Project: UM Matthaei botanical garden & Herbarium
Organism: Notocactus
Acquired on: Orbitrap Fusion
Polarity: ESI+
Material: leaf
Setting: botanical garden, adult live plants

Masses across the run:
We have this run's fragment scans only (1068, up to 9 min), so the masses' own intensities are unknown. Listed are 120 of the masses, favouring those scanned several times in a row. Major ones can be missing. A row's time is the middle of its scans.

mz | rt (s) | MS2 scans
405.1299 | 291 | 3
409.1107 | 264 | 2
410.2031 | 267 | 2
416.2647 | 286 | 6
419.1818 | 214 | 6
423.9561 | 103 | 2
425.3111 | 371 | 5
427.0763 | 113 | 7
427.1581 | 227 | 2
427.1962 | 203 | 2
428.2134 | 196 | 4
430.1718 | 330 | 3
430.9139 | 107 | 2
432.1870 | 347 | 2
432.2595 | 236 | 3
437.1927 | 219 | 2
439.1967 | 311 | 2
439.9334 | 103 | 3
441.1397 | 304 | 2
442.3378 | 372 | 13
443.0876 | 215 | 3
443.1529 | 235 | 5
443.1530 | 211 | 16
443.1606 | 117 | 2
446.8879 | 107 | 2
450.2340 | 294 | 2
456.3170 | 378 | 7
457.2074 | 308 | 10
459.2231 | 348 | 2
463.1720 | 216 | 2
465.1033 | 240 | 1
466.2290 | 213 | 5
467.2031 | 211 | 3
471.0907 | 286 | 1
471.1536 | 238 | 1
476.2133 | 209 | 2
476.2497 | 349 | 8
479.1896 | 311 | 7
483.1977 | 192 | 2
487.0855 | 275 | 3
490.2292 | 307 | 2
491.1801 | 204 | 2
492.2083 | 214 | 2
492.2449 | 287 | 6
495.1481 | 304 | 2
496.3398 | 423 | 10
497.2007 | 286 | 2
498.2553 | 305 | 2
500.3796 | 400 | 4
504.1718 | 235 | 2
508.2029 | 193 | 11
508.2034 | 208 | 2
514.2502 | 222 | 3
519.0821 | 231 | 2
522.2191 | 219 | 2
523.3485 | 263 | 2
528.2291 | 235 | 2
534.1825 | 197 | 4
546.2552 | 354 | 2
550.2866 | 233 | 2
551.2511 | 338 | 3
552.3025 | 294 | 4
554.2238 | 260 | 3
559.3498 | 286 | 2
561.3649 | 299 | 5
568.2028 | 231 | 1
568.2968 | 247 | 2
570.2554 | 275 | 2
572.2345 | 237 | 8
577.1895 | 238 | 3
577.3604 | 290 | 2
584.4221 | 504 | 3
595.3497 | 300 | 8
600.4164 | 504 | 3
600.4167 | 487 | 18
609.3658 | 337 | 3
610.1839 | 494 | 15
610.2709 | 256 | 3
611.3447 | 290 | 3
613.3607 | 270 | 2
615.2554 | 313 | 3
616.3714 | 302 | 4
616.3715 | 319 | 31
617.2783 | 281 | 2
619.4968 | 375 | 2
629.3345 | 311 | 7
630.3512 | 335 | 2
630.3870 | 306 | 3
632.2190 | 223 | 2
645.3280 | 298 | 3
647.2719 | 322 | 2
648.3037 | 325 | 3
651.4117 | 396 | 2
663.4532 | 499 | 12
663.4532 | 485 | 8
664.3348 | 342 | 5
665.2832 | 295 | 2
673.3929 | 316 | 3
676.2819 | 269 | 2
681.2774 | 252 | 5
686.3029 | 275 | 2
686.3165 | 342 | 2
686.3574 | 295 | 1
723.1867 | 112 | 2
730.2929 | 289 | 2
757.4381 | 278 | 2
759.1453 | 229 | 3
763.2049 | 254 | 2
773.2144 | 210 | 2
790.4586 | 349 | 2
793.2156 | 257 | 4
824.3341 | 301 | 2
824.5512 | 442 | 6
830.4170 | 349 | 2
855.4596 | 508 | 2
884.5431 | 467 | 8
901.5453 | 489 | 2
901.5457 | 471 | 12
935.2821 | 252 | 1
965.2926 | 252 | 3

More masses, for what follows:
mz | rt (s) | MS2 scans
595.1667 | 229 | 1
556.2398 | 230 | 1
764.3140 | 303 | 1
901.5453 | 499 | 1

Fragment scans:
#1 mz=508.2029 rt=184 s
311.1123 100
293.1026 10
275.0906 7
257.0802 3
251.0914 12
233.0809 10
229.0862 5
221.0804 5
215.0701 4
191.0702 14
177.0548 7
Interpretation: Ion C21H34NO13+, likely [M+NH4]+ of C21H30O13; structure open.
Peak assignments: 311.1123 = C15H19O7+; 275.0906 = C15H15O5+; 251.0914 = C13H15O5+; 233.0809 = C13H13O4+; 229.0862 = C14H13O3+; 221.0804 = C12H13O4+; 215.0701 = C13H11O3+; 191.0702 = C11H11O3+; 177.0548 = C10H9O3+

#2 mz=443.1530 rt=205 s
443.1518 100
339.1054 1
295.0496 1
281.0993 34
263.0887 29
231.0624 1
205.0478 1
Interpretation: Ion C18H28NaO11+, likely [M+Na]+ of C18H28O11; structure open.
Candidates for C18H28O11 [M+Na]+, with the chance of each: COC(=O)C1=COC(OC2OC(CO)C(O)C(O)C2O)C2C(C)(O)CC(O)C12C (in silico) 0.09; COC(=O)C1=C2CC(O)C(C)C2C(OC2OC(CO)C(O)C(O)C2O)OC1OC 0.04; other 0.87
Peak assignments: 443.1518 = C18H28NaO11+ (precursor); 339.1054 = C14H20NaO8+; 281.0993 = C12H18NaO6+; 263.0887 = C12H16NaO5+; 231.0624 = C11H12NaO4+

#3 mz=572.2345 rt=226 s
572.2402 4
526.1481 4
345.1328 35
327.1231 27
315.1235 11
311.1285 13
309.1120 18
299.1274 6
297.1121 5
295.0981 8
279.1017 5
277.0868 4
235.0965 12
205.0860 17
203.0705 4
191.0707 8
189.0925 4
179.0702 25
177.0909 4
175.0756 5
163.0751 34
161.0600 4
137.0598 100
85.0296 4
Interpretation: Ion C26H38NO13+, likely [M+NH4]+ of C26H34O13; structure open.
Peak assignments: 572.2402 = C26H38NO13+ (precursor); 345.1328 = C19H21O6+; 315.1235 = C18H19O5+; 311.1285 = C19H19O4+; 309.1120 = C19H17O4+; 299.1274 = C18H19O4+; 297.1121 = C18H17O4+; 295.0981 = C18H15O4+; 279.1017 = C18H15O3+; 277.0868 = C18H13O3+; 235.0965 = C13H15O4+; 205.0860 = C12H13O3+; 191.0707 = C11H11O3+; 179.0702 = C10H11O3+; 177.0909 = C11H13O2+; 175.0756 = C11H11O2+; 163.0751 = C10H11O2+; 137.0598 = C8H9O2+

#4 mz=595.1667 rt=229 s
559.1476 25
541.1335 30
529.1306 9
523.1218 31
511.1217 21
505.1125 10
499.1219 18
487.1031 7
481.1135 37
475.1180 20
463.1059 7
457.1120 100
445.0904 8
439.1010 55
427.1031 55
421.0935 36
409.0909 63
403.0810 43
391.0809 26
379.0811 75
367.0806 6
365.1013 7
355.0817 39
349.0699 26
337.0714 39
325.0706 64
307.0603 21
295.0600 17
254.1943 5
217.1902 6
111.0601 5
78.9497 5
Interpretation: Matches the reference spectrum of Vicenin 2. Formula C27H30O15, ion [M+H]+, structure O=c1cc(-c2ccc(O)cc2)oc2c(C3OC(CO)C(O)C(O)C3O)c(O)c(C3OC(CO)C(O)C(O)C3O)c(O)c12. Alternative with the same formula: 5,7-dihydroxy-3-(4-hydroxyphenyl)-6,8-bis[3,4,5-trihydroxy-6-(hydroxymethyl)oxan-2-yl]chromen-4-one (O=c1c(-c2ccc(O)cc2)coc2c(C3OC(CO)C(O)C(O)C3O)c(O)c(C3OC(CO)C(O)C(O)C3O)c(O)c12).
Peak assignments: 559.1476 = C27H27O13+; 541.1335 = C27H25O12+; 523.1218 = C27H23O11+; 511.1217 = C26H23O11+; 505.1125 = C27H21O10+; 499.1219 = C25H23O11+; 481.1135 = C25H21O10+; 457.1120 = C23H21O10+; 445.0904 = C25H17O8+; 427.1031 = C22H19O9+; 367.0806 = C20H15O7+; 365.1013 = C21H17O6+; 355.0817 = C19H15O7+; 337.0714 = C19H13O6+; 325.0706 = C18H13O6+; 307.0603 = C18H11O5+; 295.0600 = C17H11O5+

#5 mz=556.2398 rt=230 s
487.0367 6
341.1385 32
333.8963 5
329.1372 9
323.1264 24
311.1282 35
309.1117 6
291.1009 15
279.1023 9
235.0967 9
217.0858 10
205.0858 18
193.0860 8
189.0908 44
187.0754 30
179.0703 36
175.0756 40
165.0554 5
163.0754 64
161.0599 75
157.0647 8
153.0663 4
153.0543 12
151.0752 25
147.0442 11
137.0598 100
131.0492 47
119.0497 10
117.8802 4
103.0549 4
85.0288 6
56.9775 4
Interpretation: Tentatively COc1cc(C(OC2OC(CO)C(O)C(O)C2O)C(CO)Oc2ccc(C=CCO)cc2OC)ccc1O or a related isomer (C26H34O12, [M+NH4]+).
Peak assignments: 329.1372 = C19H21O5+; 291.1009 = C19H15O3+; 279.1023 = C18H15O3+; 235.0967 = C13H15O4+; 217.0858 = C13H13O3+; 205.0858 = C12H13O3+; 193.0860 = C11H13O3+; 189.0908 = C12H13O2+; 187.0754 = C12H11O2+; 179.0703 = C10H11O3+; 175.0756 = C11H11O2+; 165.0554 = C9H9O3+; 163.0754 = C10H11O2+; 161.0599 = C10H9O2+; 157.0647 = C11H9O+; 153.0543 = C8H9O3+; 151.0752 = C9H11O2+; 147.0442 = C9H7O2+; 137.0598 = C8H9O2+; 131.0492 = C9H7O+; 119.0497 = C8H7O+; 85.0288 = C4H5O2+

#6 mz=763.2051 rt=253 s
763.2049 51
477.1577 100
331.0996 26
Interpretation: Clitorin, CC1OC(OCC2OC(Oc3c(-c4ccc(O)cc4)oc4cc(O)cc(O)c4c3=O)C(OC3OC(C)C(O)C(O)C3O)C(O)C2O)C(O)C(O)C1O or a close isomer (C33H40O19, [M+Na]+).
Candidates for C33H40O19 [M+Na]+, with the chance of each: Clitorin, CC1OC(OCC2OC(Oc3c(-c4ccc(O)cc4)oc4cc(O)cc(O)c4c3=O)C(OC3OC(C)C(O)C(O)C3O)C(O)C2O)C(O)C(O)C1O 0.22; CC1OC(OCC2OC(Oc3c(-c4ccc(O)cc4)oc4cc(O)cc(O)c4c3=O)C(O)C(OC3OC(C)C(O)C(O)C3O)C2O)C(O)C(O)C1O 0.09; other 0.69
Peak assignments: 763.2049 = C33H40NaO19+ (precursor); 477.1577 = C18H30NaO13+; 331.0996 = C12H20NaO9+

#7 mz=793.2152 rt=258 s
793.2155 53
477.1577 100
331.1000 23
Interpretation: Typhaneoside, COc1cc(-c2oc3cc(O)cc(O)c3c(=O)c2OC2OC(COC3OC(C)C(O)C(O)C3O)C(O)C(O)C2OC2OC(C)C(O)C(O)C2O)ccc1O or a close isomer (C34H42O20, [M+Na]+).
Peak assignments: 793.2155 = C34H42NaO20+ (precursor); 477.1577 = C18H30NaO13+; 331.1000 = C12H20NaO9+

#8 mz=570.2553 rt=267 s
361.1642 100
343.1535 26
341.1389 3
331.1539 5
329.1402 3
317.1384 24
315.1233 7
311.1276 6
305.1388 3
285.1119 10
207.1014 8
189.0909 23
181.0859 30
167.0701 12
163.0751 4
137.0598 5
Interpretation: Tentatively COc1cc(C2Oc3c(OC)cc(CCCO)cc3C2COC2OC(CO)C(O)C(O)C2O)cc(OC)c1O or a related isomer (C27H36O12, [M+NH4]+).
Peak assignments: 361.1642 = C20H25O6+; 343.1535 = C20H23O5+; 331.1539 = C19H23O5+; 317.1384 = C18H21O5+; 315.1233 = C18H19O5+; 311.1276 = C19H19O4+; 285.1119 = C17H17O4+; 207.1014 = C12H15O3+; 189.0909 = C12H13O2+; 181.0859 = C10H13O3+; 167.0701 = C9H11O3+; 137.0598 = C8H9O2+

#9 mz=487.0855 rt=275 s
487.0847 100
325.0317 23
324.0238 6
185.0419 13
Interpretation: Tentatively Hyperoside, O=c1c(OC2OC(CO)C(O)C(O)C2O)c(-c2ccc(O)c(O)c2)oc2cc(O)cc(O)c12 or a related isomer (C21H20O12, [M+Na]+).
Peak assignments: 487.0847 = C21H20NaO12+ (precursor); 325.0317 = C15H10NaO7+; 324.0238 = C15H9NaO7+•; 185.0419 = C6H10NaO5+

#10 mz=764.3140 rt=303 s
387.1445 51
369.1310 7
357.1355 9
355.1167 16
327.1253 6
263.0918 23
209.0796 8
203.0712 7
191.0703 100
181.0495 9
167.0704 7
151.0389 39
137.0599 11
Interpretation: Tentatively COc1cc(C2OC(c3cc(OC)c(OC(CO)C(O)c4ccc(OC5OC(CO)C(O)C(O)C5O)c(OC)c4)c(OC)c3)C3COCC23)ccc1O or a related isomer (C37H46O16, [M+NH4]+).
Peak assignments: 387.1445 = C21H23O7+; 355.1167 = C20H19O6+; 263.0918 = C14H15O5+; 203.0712 = C12H11O3+; 191.0703 = C11H11O3+; 181.0495 = C9H9O4+; 167.0704 = C9H11O3+; 151.0389 = C8H7O3+; 137.0599 = C8H9O2+

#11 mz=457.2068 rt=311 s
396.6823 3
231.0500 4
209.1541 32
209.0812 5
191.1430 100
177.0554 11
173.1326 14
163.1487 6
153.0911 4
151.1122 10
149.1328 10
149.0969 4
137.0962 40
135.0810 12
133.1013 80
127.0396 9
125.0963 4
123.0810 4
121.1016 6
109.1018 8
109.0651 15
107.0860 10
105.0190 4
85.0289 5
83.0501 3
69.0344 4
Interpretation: Ion C22H33O10+, likely [M+H]+ of C22H32O10; structure open.
Candidates for C22H32O10 [M+H]+, with the chance of each: CC1=CC(=O)CC(C)(C)C1C=CC(C)OC1OC(COC(=O)CC(=O)O)C(O)C(O)C1O (in silico) 0.19; other 0.81
Peak assignments: 231.0500 = C9H11O7+; 209.1541 = C13H21O2+; 209.0812 = C11H13O4+; 191.1430 = C13H19O+; 177.0554 = C10H9O3+; 173.1326 = C13H17+; 163.1487 = C12H19+; 151.1122 = C10H15O+; 149.1328 = C11H17+; 137.0962 = C9H13O+; 135.0810 = C9H11O+; 133.1013 = C10H13+; 127.0396 = C6H7O3+; 125.0963 = C8H13O+; 123.0810 = C8H11O+; 121.1016 = C9H13+; 109.1018 = C8H13+; 109.0651 = C7H9O+; 107.0860 = C8H11+; 85.0289 = C4H5O2+

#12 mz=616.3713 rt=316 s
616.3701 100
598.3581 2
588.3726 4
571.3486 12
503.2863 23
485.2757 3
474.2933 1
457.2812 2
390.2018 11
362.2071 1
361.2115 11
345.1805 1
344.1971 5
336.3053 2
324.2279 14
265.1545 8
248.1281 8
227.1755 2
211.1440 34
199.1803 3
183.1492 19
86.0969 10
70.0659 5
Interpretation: Ion C32H50N5O7+, likely [M+H]+ of C32H49N5O7; structure open.
Peak assignments: 616.3701 = C32H50N5O7+ (precursor); 598.3581 = C32H48N5O6+; 571.3486 = C31H47N4O6+; 503.2863 = C26H39N4O6+; 485.2757 = C26H37N4O5+; 474.2933 = C21H40N5O7+; 457.2812 = C25H37N4O4+; 390.2018 = C20H28N3O5+; 362.2071 = C19H28N3O4+; 361.2115 = C20H29N2O4+; 344.1971 = C19H26N3O3+; 324.2279 = C17H30N3O3+; 265.1545 = C14H21N2O3+; 248.1281 = C14H18NO3+; 227.1755 = C12H23N2O2+; 211.1440 = C11H19N2O2+; 199.1803 = C11H23N2O+; 183.1492 = C10H19N2O+; 86.0969 = C5H12N+; 70.0659 = C4H8N+

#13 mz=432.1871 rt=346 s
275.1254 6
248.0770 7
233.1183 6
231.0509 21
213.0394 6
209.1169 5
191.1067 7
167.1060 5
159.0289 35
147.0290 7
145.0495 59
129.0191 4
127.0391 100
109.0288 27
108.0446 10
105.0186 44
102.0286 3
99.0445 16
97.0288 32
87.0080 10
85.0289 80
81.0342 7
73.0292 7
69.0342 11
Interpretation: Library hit: Cc1cc(OC2OC(COC(=O)CC(=O)O)C(O)C(O)C2O)c(C(C)C)cc1O; C19H26O10; [M+NH4]+. A positional isomer or stereoisomer could give the same spectrum.
Peak assignments: 231.0509 = C9H11O7+; 213.0394 = C9H9O6+; 191.1067 = C12H15O2+; 159.0289 = C6H7O5+; 147.0290 = C5H7O5+; 145.0495 = C6H9O4+; 129.0191 = C5H5O4+; 127.0391 = C6H7O3+; 109.0288 = C6H5O2+; 108.0446 = C6H6NO+; 105.0186 = C3H5O4+; 99.0445 = C5H7O2+; 97.0288 = C5H5O2+; 87.0080 = C3H3O3+; 85.0289 = C4H5O2+; 81.0342 = C5H5O+; 73.0292 = C3H5O2+; 69.0342 = C4H5O+

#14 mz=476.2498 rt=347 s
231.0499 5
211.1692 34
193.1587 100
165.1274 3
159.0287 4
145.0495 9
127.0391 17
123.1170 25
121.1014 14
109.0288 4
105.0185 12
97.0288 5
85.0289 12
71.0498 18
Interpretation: Ion C22H38NO10+, likely [M+NH4]+ of C22H34O10; structure open.
Candidates for C22H34O10 [M+NH4]+, with the chance of each: CC1=CC(=O)CC(C)(C)C1CCC(C)OC1OC(COC(=O)CC(=O)O)C(O)C(O)C1O 0.30; other 0.70
Peak assignments: 231.0499 = C9H11O7+; 211.1692 = C13H23O2+; 193.1587 = C13H21O+; 145.0495 = C6H9O4+; 127.0391 = C6H7O3+; 123.1170 = C9H15+; 121.1014 = C9H13+; 109.0288 = C6H5O2+; 105.0185 = C3H5O4+; 97.0288 = C5H5O2+; 85.0289 = C4H5O2+; 71.0498 = C4H7O+

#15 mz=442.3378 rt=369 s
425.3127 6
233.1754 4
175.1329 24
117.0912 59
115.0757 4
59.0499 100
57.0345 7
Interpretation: [M+NH4]+ of C21H44O8, probably PPG (7), CC(O)COC(C)COC(C)COC(C)COC(C)COC(C)COC(C)CO. Class: Organooxygen compounds.
Candidates for C21H44O8 [M+NH4]+, with the chance of each: PPG (7), CC(O)COC(C)COC(C)COC(C)COC(C)COC(C)COC(C)CO 0.86; CC(O)COCC(C)OCC(C)OCC(C)OCC(C)OCC(C)OCC(C)O 0.03; other 0.11
Peak assignments: 425.3127 = C21H45O8+; 233.1754 = C12H25O4+; 175.1329 = C9H19O3+; 117.0912 = C6H13O2+; 59.0499 = C3H7O+; 57.0345 = C3H5O+

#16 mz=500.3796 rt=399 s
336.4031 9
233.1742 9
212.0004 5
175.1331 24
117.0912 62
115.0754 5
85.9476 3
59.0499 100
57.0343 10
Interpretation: [M+NH4]+ of C24H50O9, probably PPG (8), CC(O)COC(C)COC(C)COC(C)COC(C)COC(C)COC(C)COC(C)CO.
Candidates for C24H50O9 [M+NH4]+, with the chance of each: PPG (8), CC(O)COC(C)COC(C)COC(C)COC(C)COC(C)COC(C)COC(C)CO 0.72; CC(O)COC(C)COC(C)COC(C)COCC(C)OCC(C)OCC(C)OCC(C)O 0.06; other 0.22
Peak assignments: 233.1742 = C12H25O4+; 175.1331 = C9H19O3+; 117.0912 = C6H13O2+; 115.0754 = C6H11O2+; 59.0499 = C3H7O+; 57.0343 = C3H5O+

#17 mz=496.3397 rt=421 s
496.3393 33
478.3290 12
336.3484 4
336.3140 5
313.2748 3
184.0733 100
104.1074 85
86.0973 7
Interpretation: Level 3: LPC 16:0 | C24H50NO7P | [M+H]+.
Peak assignments: 496.3393 = C24H51NO7P+ (precursor); 478.3290 = C24H49NO6P+; 184.0733 = C5H15NO4P+; 104.1074 = C5H14NO+; 86.0973 = C5H12N+

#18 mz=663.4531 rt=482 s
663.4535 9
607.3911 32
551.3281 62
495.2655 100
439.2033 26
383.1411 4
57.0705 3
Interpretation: Level 2: Tris(2,4-di-tert-butylphenyl)phosphate | C42H63O4P | [M+H]+ | CC(C)(C)c1ccc(OP(=O)(Oc2ccc(C(C)(C)C)cc2C(C)(C)C)Oc2ccc(C(C)(C)C)cc2C(C)(C)C)c(C(C)(C)C)c1.
Peak assignments: 663.4535 = C42H64O4P+ (precursor); 607.3911 = C38H56O4P+; 551.3281 = C34H48O4P+; 495.2655 = C30H40O4P+; 439.2033 = C26H32O4P+; 383.1411 = C22H24O4P+

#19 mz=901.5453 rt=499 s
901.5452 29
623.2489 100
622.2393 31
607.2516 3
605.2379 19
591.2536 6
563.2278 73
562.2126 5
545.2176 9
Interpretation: Tentatively C=CC1=C(C)C2=NC1=CC1=NC(=C(CC)C1=CO)C=c1[nH]c3c(c1C)C(=O)C(O)(C(=O)OC)C=3C1=NC(=C2)C(C)C1CCC(=O)OCC=C(C)CCCC(C)CCCC(C)CCCC(C)C or a related isomer (C55H72N4O7, [M+H]+).
Peak assignments: 901.5452 = C55H73N4O7+ (precursor); 623.2489 = C35H35N4O7+; 605.2379 = C35H33N4O6+; 563.2278 = C33H31N4O5+; 545.2176 = C33H29N4O4+

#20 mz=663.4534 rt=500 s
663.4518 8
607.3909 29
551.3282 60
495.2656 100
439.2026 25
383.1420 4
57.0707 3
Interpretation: [M+H]+, C42H63O4P, CC(C)(C)c1ccc(OP(=O)(Oc2ccc(C(C)(C)C)cc2C(C)(C)C)Oc2ccc(C(C)(C)C)cc2C(C)(C)C)c(C(C)(C)C)c1, Tris(2,4-di-tert-butylphenyl)phosphate [level 2].
Peak assignments: 663.4518 = C42H64O4P+ (precursor); 607.3909 = C38H56O4P+; 551.3282 = C34H48O4P+; 495.2656 = C30H40O4P+; 439.2026 = C26H32O4P+; 383.1420 = C22H24O4P+

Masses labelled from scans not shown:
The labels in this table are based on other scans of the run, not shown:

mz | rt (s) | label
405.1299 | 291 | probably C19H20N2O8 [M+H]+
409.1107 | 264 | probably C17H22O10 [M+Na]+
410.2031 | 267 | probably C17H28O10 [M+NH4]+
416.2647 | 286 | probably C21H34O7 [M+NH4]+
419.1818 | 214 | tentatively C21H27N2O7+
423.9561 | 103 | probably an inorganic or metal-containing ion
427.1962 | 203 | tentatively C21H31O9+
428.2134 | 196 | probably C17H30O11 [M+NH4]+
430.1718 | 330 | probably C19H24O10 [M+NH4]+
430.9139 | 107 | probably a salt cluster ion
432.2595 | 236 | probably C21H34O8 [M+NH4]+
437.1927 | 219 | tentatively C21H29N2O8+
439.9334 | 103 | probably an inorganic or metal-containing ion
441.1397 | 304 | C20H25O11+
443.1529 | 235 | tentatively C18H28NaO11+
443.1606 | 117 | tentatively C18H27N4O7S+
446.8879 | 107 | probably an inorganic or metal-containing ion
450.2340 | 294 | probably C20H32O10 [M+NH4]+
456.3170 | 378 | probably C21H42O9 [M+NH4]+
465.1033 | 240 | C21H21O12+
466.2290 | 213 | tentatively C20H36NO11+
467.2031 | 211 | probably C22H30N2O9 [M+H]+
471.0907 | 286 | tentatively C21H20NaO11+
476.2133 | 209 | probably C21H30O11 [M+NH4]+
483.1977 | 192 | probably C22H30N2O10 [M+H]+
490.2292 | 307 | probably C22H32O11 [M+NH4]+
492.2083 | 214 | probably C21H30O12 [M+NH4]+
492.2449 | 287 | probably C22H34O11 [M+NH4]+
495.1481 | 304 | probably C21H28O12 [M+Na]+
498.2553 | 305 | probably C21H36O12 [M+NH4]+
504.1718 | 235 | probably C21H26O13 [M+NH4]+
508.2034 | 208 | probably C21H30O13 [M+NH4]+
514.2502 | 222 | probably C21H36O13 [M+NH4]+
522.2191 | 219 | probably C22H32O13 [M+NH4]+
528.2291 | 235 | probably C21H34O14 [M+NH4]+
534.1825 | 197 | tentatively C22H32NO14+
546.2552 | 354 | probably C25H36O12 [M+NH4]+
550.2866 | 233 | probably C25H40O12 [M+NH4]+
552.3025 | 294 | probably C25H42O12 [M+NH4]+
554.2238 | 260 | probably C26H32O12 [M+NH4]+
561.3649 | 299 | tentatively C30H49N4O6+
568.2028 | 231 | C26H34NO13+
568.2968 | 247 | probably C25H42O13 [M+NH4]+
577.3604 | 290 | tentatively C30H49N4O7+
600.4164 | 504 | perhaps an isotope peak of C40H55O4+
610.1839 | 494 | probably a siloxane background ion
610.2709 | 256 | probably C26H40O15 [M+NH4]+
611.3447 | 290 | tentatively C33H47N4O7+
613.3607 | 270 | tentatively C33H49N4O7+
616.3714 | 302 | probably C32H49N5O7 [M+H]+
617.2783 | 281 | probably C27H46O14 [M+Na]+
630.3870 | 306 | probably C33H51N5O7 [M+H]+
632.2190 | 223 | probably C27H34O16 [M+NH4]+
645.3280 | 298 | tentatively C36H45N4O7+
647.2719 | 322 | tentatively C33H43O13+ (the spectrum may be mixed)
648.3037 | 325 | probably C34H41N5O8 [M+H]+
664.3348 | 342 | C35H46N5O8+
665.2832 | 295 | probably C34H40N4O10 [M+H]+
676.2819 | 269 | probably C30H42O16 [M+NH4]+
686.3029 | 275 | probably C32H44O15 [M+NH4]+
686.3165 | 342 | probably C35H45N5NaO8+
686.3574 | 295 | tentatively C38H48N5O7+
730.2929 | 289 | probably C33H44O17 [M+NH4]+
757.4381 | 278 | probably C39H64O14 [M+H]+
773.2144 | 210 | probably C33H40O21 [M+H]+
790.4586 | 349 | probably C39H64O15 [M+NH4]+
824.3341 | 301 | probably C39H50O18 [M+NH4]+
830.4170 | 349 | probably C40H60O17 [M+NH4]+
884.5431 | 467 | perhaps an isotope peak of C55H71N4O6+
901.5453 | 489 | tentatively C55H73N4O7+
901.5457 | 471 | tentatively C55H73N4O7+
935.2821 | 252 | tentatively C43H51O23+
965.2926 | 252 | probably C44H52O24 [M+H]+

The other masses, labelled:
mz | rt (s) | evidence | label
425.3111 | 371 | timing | probably [M+H]+ of the molecule that gives 442.3378 (likely PPG (7)), usually a lab contaminant
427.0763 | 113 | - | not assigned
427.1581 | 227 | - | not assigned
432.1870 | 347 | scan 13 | putatively Cc1cc(OC2OC(COC(=O)CC(=O)O)C(O)C(O)C2O)c(C(C)C)cc1O or an isomer, C19H26O10 [M+NH4]+
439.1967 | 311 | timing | probably [M+H-H2O]+ of the molecule that gives 457.2074 (C22H32O10)
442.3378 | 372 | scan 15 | likely PPG (7), C21H44O8 [M+NH4]+, usually a lab contaminant
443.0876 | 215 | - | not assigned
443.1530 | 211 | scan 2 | probably C18H28O11 [M+Na]+
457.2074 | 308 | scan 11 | probably C22H32O10 [M+H]+
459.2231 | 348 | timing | probably [M+H]+ of the molecule that gives 476.2497 (C22H34O10)
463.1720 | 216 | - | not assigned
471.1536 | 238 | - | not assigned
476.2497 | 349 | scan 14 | probably C22H34O10 [M+NH4]+
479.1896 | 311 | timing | probably [M+Na]+ of the molecule that gives 457.2074 (C22H32O10)
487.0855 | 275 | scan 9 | tentatively Hyperoside or an isomer, C21H20O12 [M+Na]+
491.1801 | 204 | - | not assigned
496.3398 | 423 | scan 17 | LPC 16:0, C24H50NO7P [M+H]+
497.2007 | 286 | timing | probably [M+Na]+ of the molecule that gives 492.2449 (C22H34O11)
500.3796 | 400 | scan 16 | likely PPG (8), C24H50O9 [M+NH4]+, usually a lab contaminant
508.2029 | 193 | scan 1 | probably C21H30O13 [M+NH4]+
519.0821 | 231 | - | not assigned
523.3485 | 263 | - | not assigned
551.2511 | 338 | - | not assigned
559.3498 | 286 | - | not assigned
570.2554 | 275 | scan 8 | tentatively COc1cc(C2Oc3c(OC)cc(CCCO)cc3C2COC2OC(CO)C(O)C(O)C2O)cc(OC)c1O or an isomer, C27H36O12 [M+NH4]+
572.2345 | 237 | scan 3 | probably C26H34O13 [M+NH4]+
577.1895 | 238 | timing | probably [M+Na]+ of the molecule that gives 572.2345 (C26H34O13)
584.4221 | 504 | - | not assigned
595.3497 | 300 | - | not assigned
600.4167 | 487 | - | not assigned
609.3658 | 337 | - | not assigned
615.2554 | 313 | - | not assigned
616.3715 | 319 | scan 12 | probably C32H49N5O7 [M+H]+
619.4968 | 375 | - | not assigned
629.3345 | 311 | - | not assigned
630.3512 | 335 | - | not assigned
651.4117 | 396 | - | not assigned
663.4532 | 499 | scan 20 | putatively Tris(2,4-di-tert-butylphenyl)phosphate, C42H63O4P [M+H]+, usually a lab contaminant
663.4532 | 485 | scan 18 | putatively Tris(2,4-di-tert-butylphenyl)phosphate, C42H63O4P [M+H]+, usually a lab contaminant
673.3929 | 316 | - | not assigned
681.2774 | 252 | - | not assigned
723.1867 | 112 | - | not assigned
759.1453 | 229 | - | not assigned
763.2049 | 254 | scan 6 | Clitorin or an isomer, C33H40O19 [M+Na]+
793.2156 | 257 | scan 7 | Typhaneoside or an isomer, C34H42O20 [M+Na]+
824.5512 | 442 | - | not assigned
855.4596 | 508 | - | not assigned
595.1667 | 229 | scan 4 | putatively Vicenin 2 or an isomer, C27H30O15 [M+H]+
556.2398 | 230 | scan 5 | tentatively COc1cc(C(OC2OC(CO)C(O)C(O)C2O)C(CO)Oc2ccc(C=CCO)cc2OC)ccc1O or an isomer, C26H34O12 [M+NH4]+
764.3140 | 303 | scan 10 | tentatively COc1cc(C2OC(c3cc(OC)c(OC(CO)C(O)c4ccc(OC5OC(CO)C(O)C(O)C5O)c(OC)c4)c(OC)c3)C3COCC23)ccc1O or an isomer, C37H46O16 [M+NH4]+
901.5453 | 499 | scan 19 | tentatively C=CC1=C(C)C2=NC1=CC1=NC(=C(CC)C1=CO)C=c1[nH]c3c(c1C)C(=O)C(O)(C(=O)OC)C=3C1=NC(=C2)C(C)C1CCC(=O)OCC=C(C)CCCC(C)CCCC(C)CCCC(C)C or an isomer, C55H72N4O7 [M+H]+

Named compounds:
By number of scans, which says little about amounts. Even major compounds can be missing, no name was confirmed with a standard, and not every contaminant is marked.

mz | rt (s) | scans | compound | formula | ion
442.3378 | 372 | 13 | likely PPG (7), usually a lab contaminant | C21H44O8 | [M+NH4]+
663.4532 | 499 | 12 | putatively Tris(2,4-di-tert-butylphenyl)phosphate, usually a lab contaminant | C42H63O4P | [M+H]+
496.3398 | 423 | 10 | LPC 16:0 | C24H50NO7P | [M+H]+
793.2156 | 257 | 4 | Typhaneoside or an isomer | C34H42O20 | [M+Na]+
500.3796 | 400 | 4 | likely PPG (8), usually a lab contaminant | C24H50O9 | [M+NH4]+
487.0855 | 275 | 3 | tentatively Hyperoside or an isomer | C21H20O12 | [M+Na]+
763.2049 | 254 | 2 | Clitorin or an isomer | C33H40O19 | [M+Na]+
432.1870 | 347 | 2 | putatively Cc1cc(OC2OC(COC(=O)CC(=O)O)C(O)C(O)C2O)c(C(C)C)cc1O or an isomer | C19H26O10 | [M+NH4]+
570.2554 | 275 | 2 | tentatively COc1cc(C2Oc3c(OC)cc(CCCO)cc3C2COC2OC(CO)C(O)C(O)C2O)cc(OC)c1O or an isomer | C27H36O12 | [M+NH4]+
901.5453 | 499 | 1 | tentatively C=CC1=C(C)C2=NC1=CC1=NC(=C(CC)C1=CO)C=c1[nH]c3c(c1C)C(=O)C(O)(C(=O)OC)C=3C1=NC(=C2)C(C)C1CCC(=O)OCC=C(C)CCCC(C)CCCC(C)CCCC(C)C or an isomer | C55H72N4O7 | [M+H]+
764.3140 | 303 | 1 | tentatively COc1cc(C2OC(c3cc(OC)c(OC(CO)C(O)c4ccc(OC5OC(CO)C(O)C(O)C5O)c(OC)c4)c(OC)c3)C3COCC23)ccc1O or an isomer | C37H46O16 | [M+NH4]+
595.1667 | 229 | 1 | putatively Vicenin 2 or an isomer | C27H30O15 | [M+H]+
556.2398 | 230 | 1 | tentatively COc1cc(C(OC2OC(CO)C(O)C(O)C2O)C(CO)Oc2ccc(C=CCO)cc2OC)ccc1O or an isomer | C26H34O12 | [M+NH4]+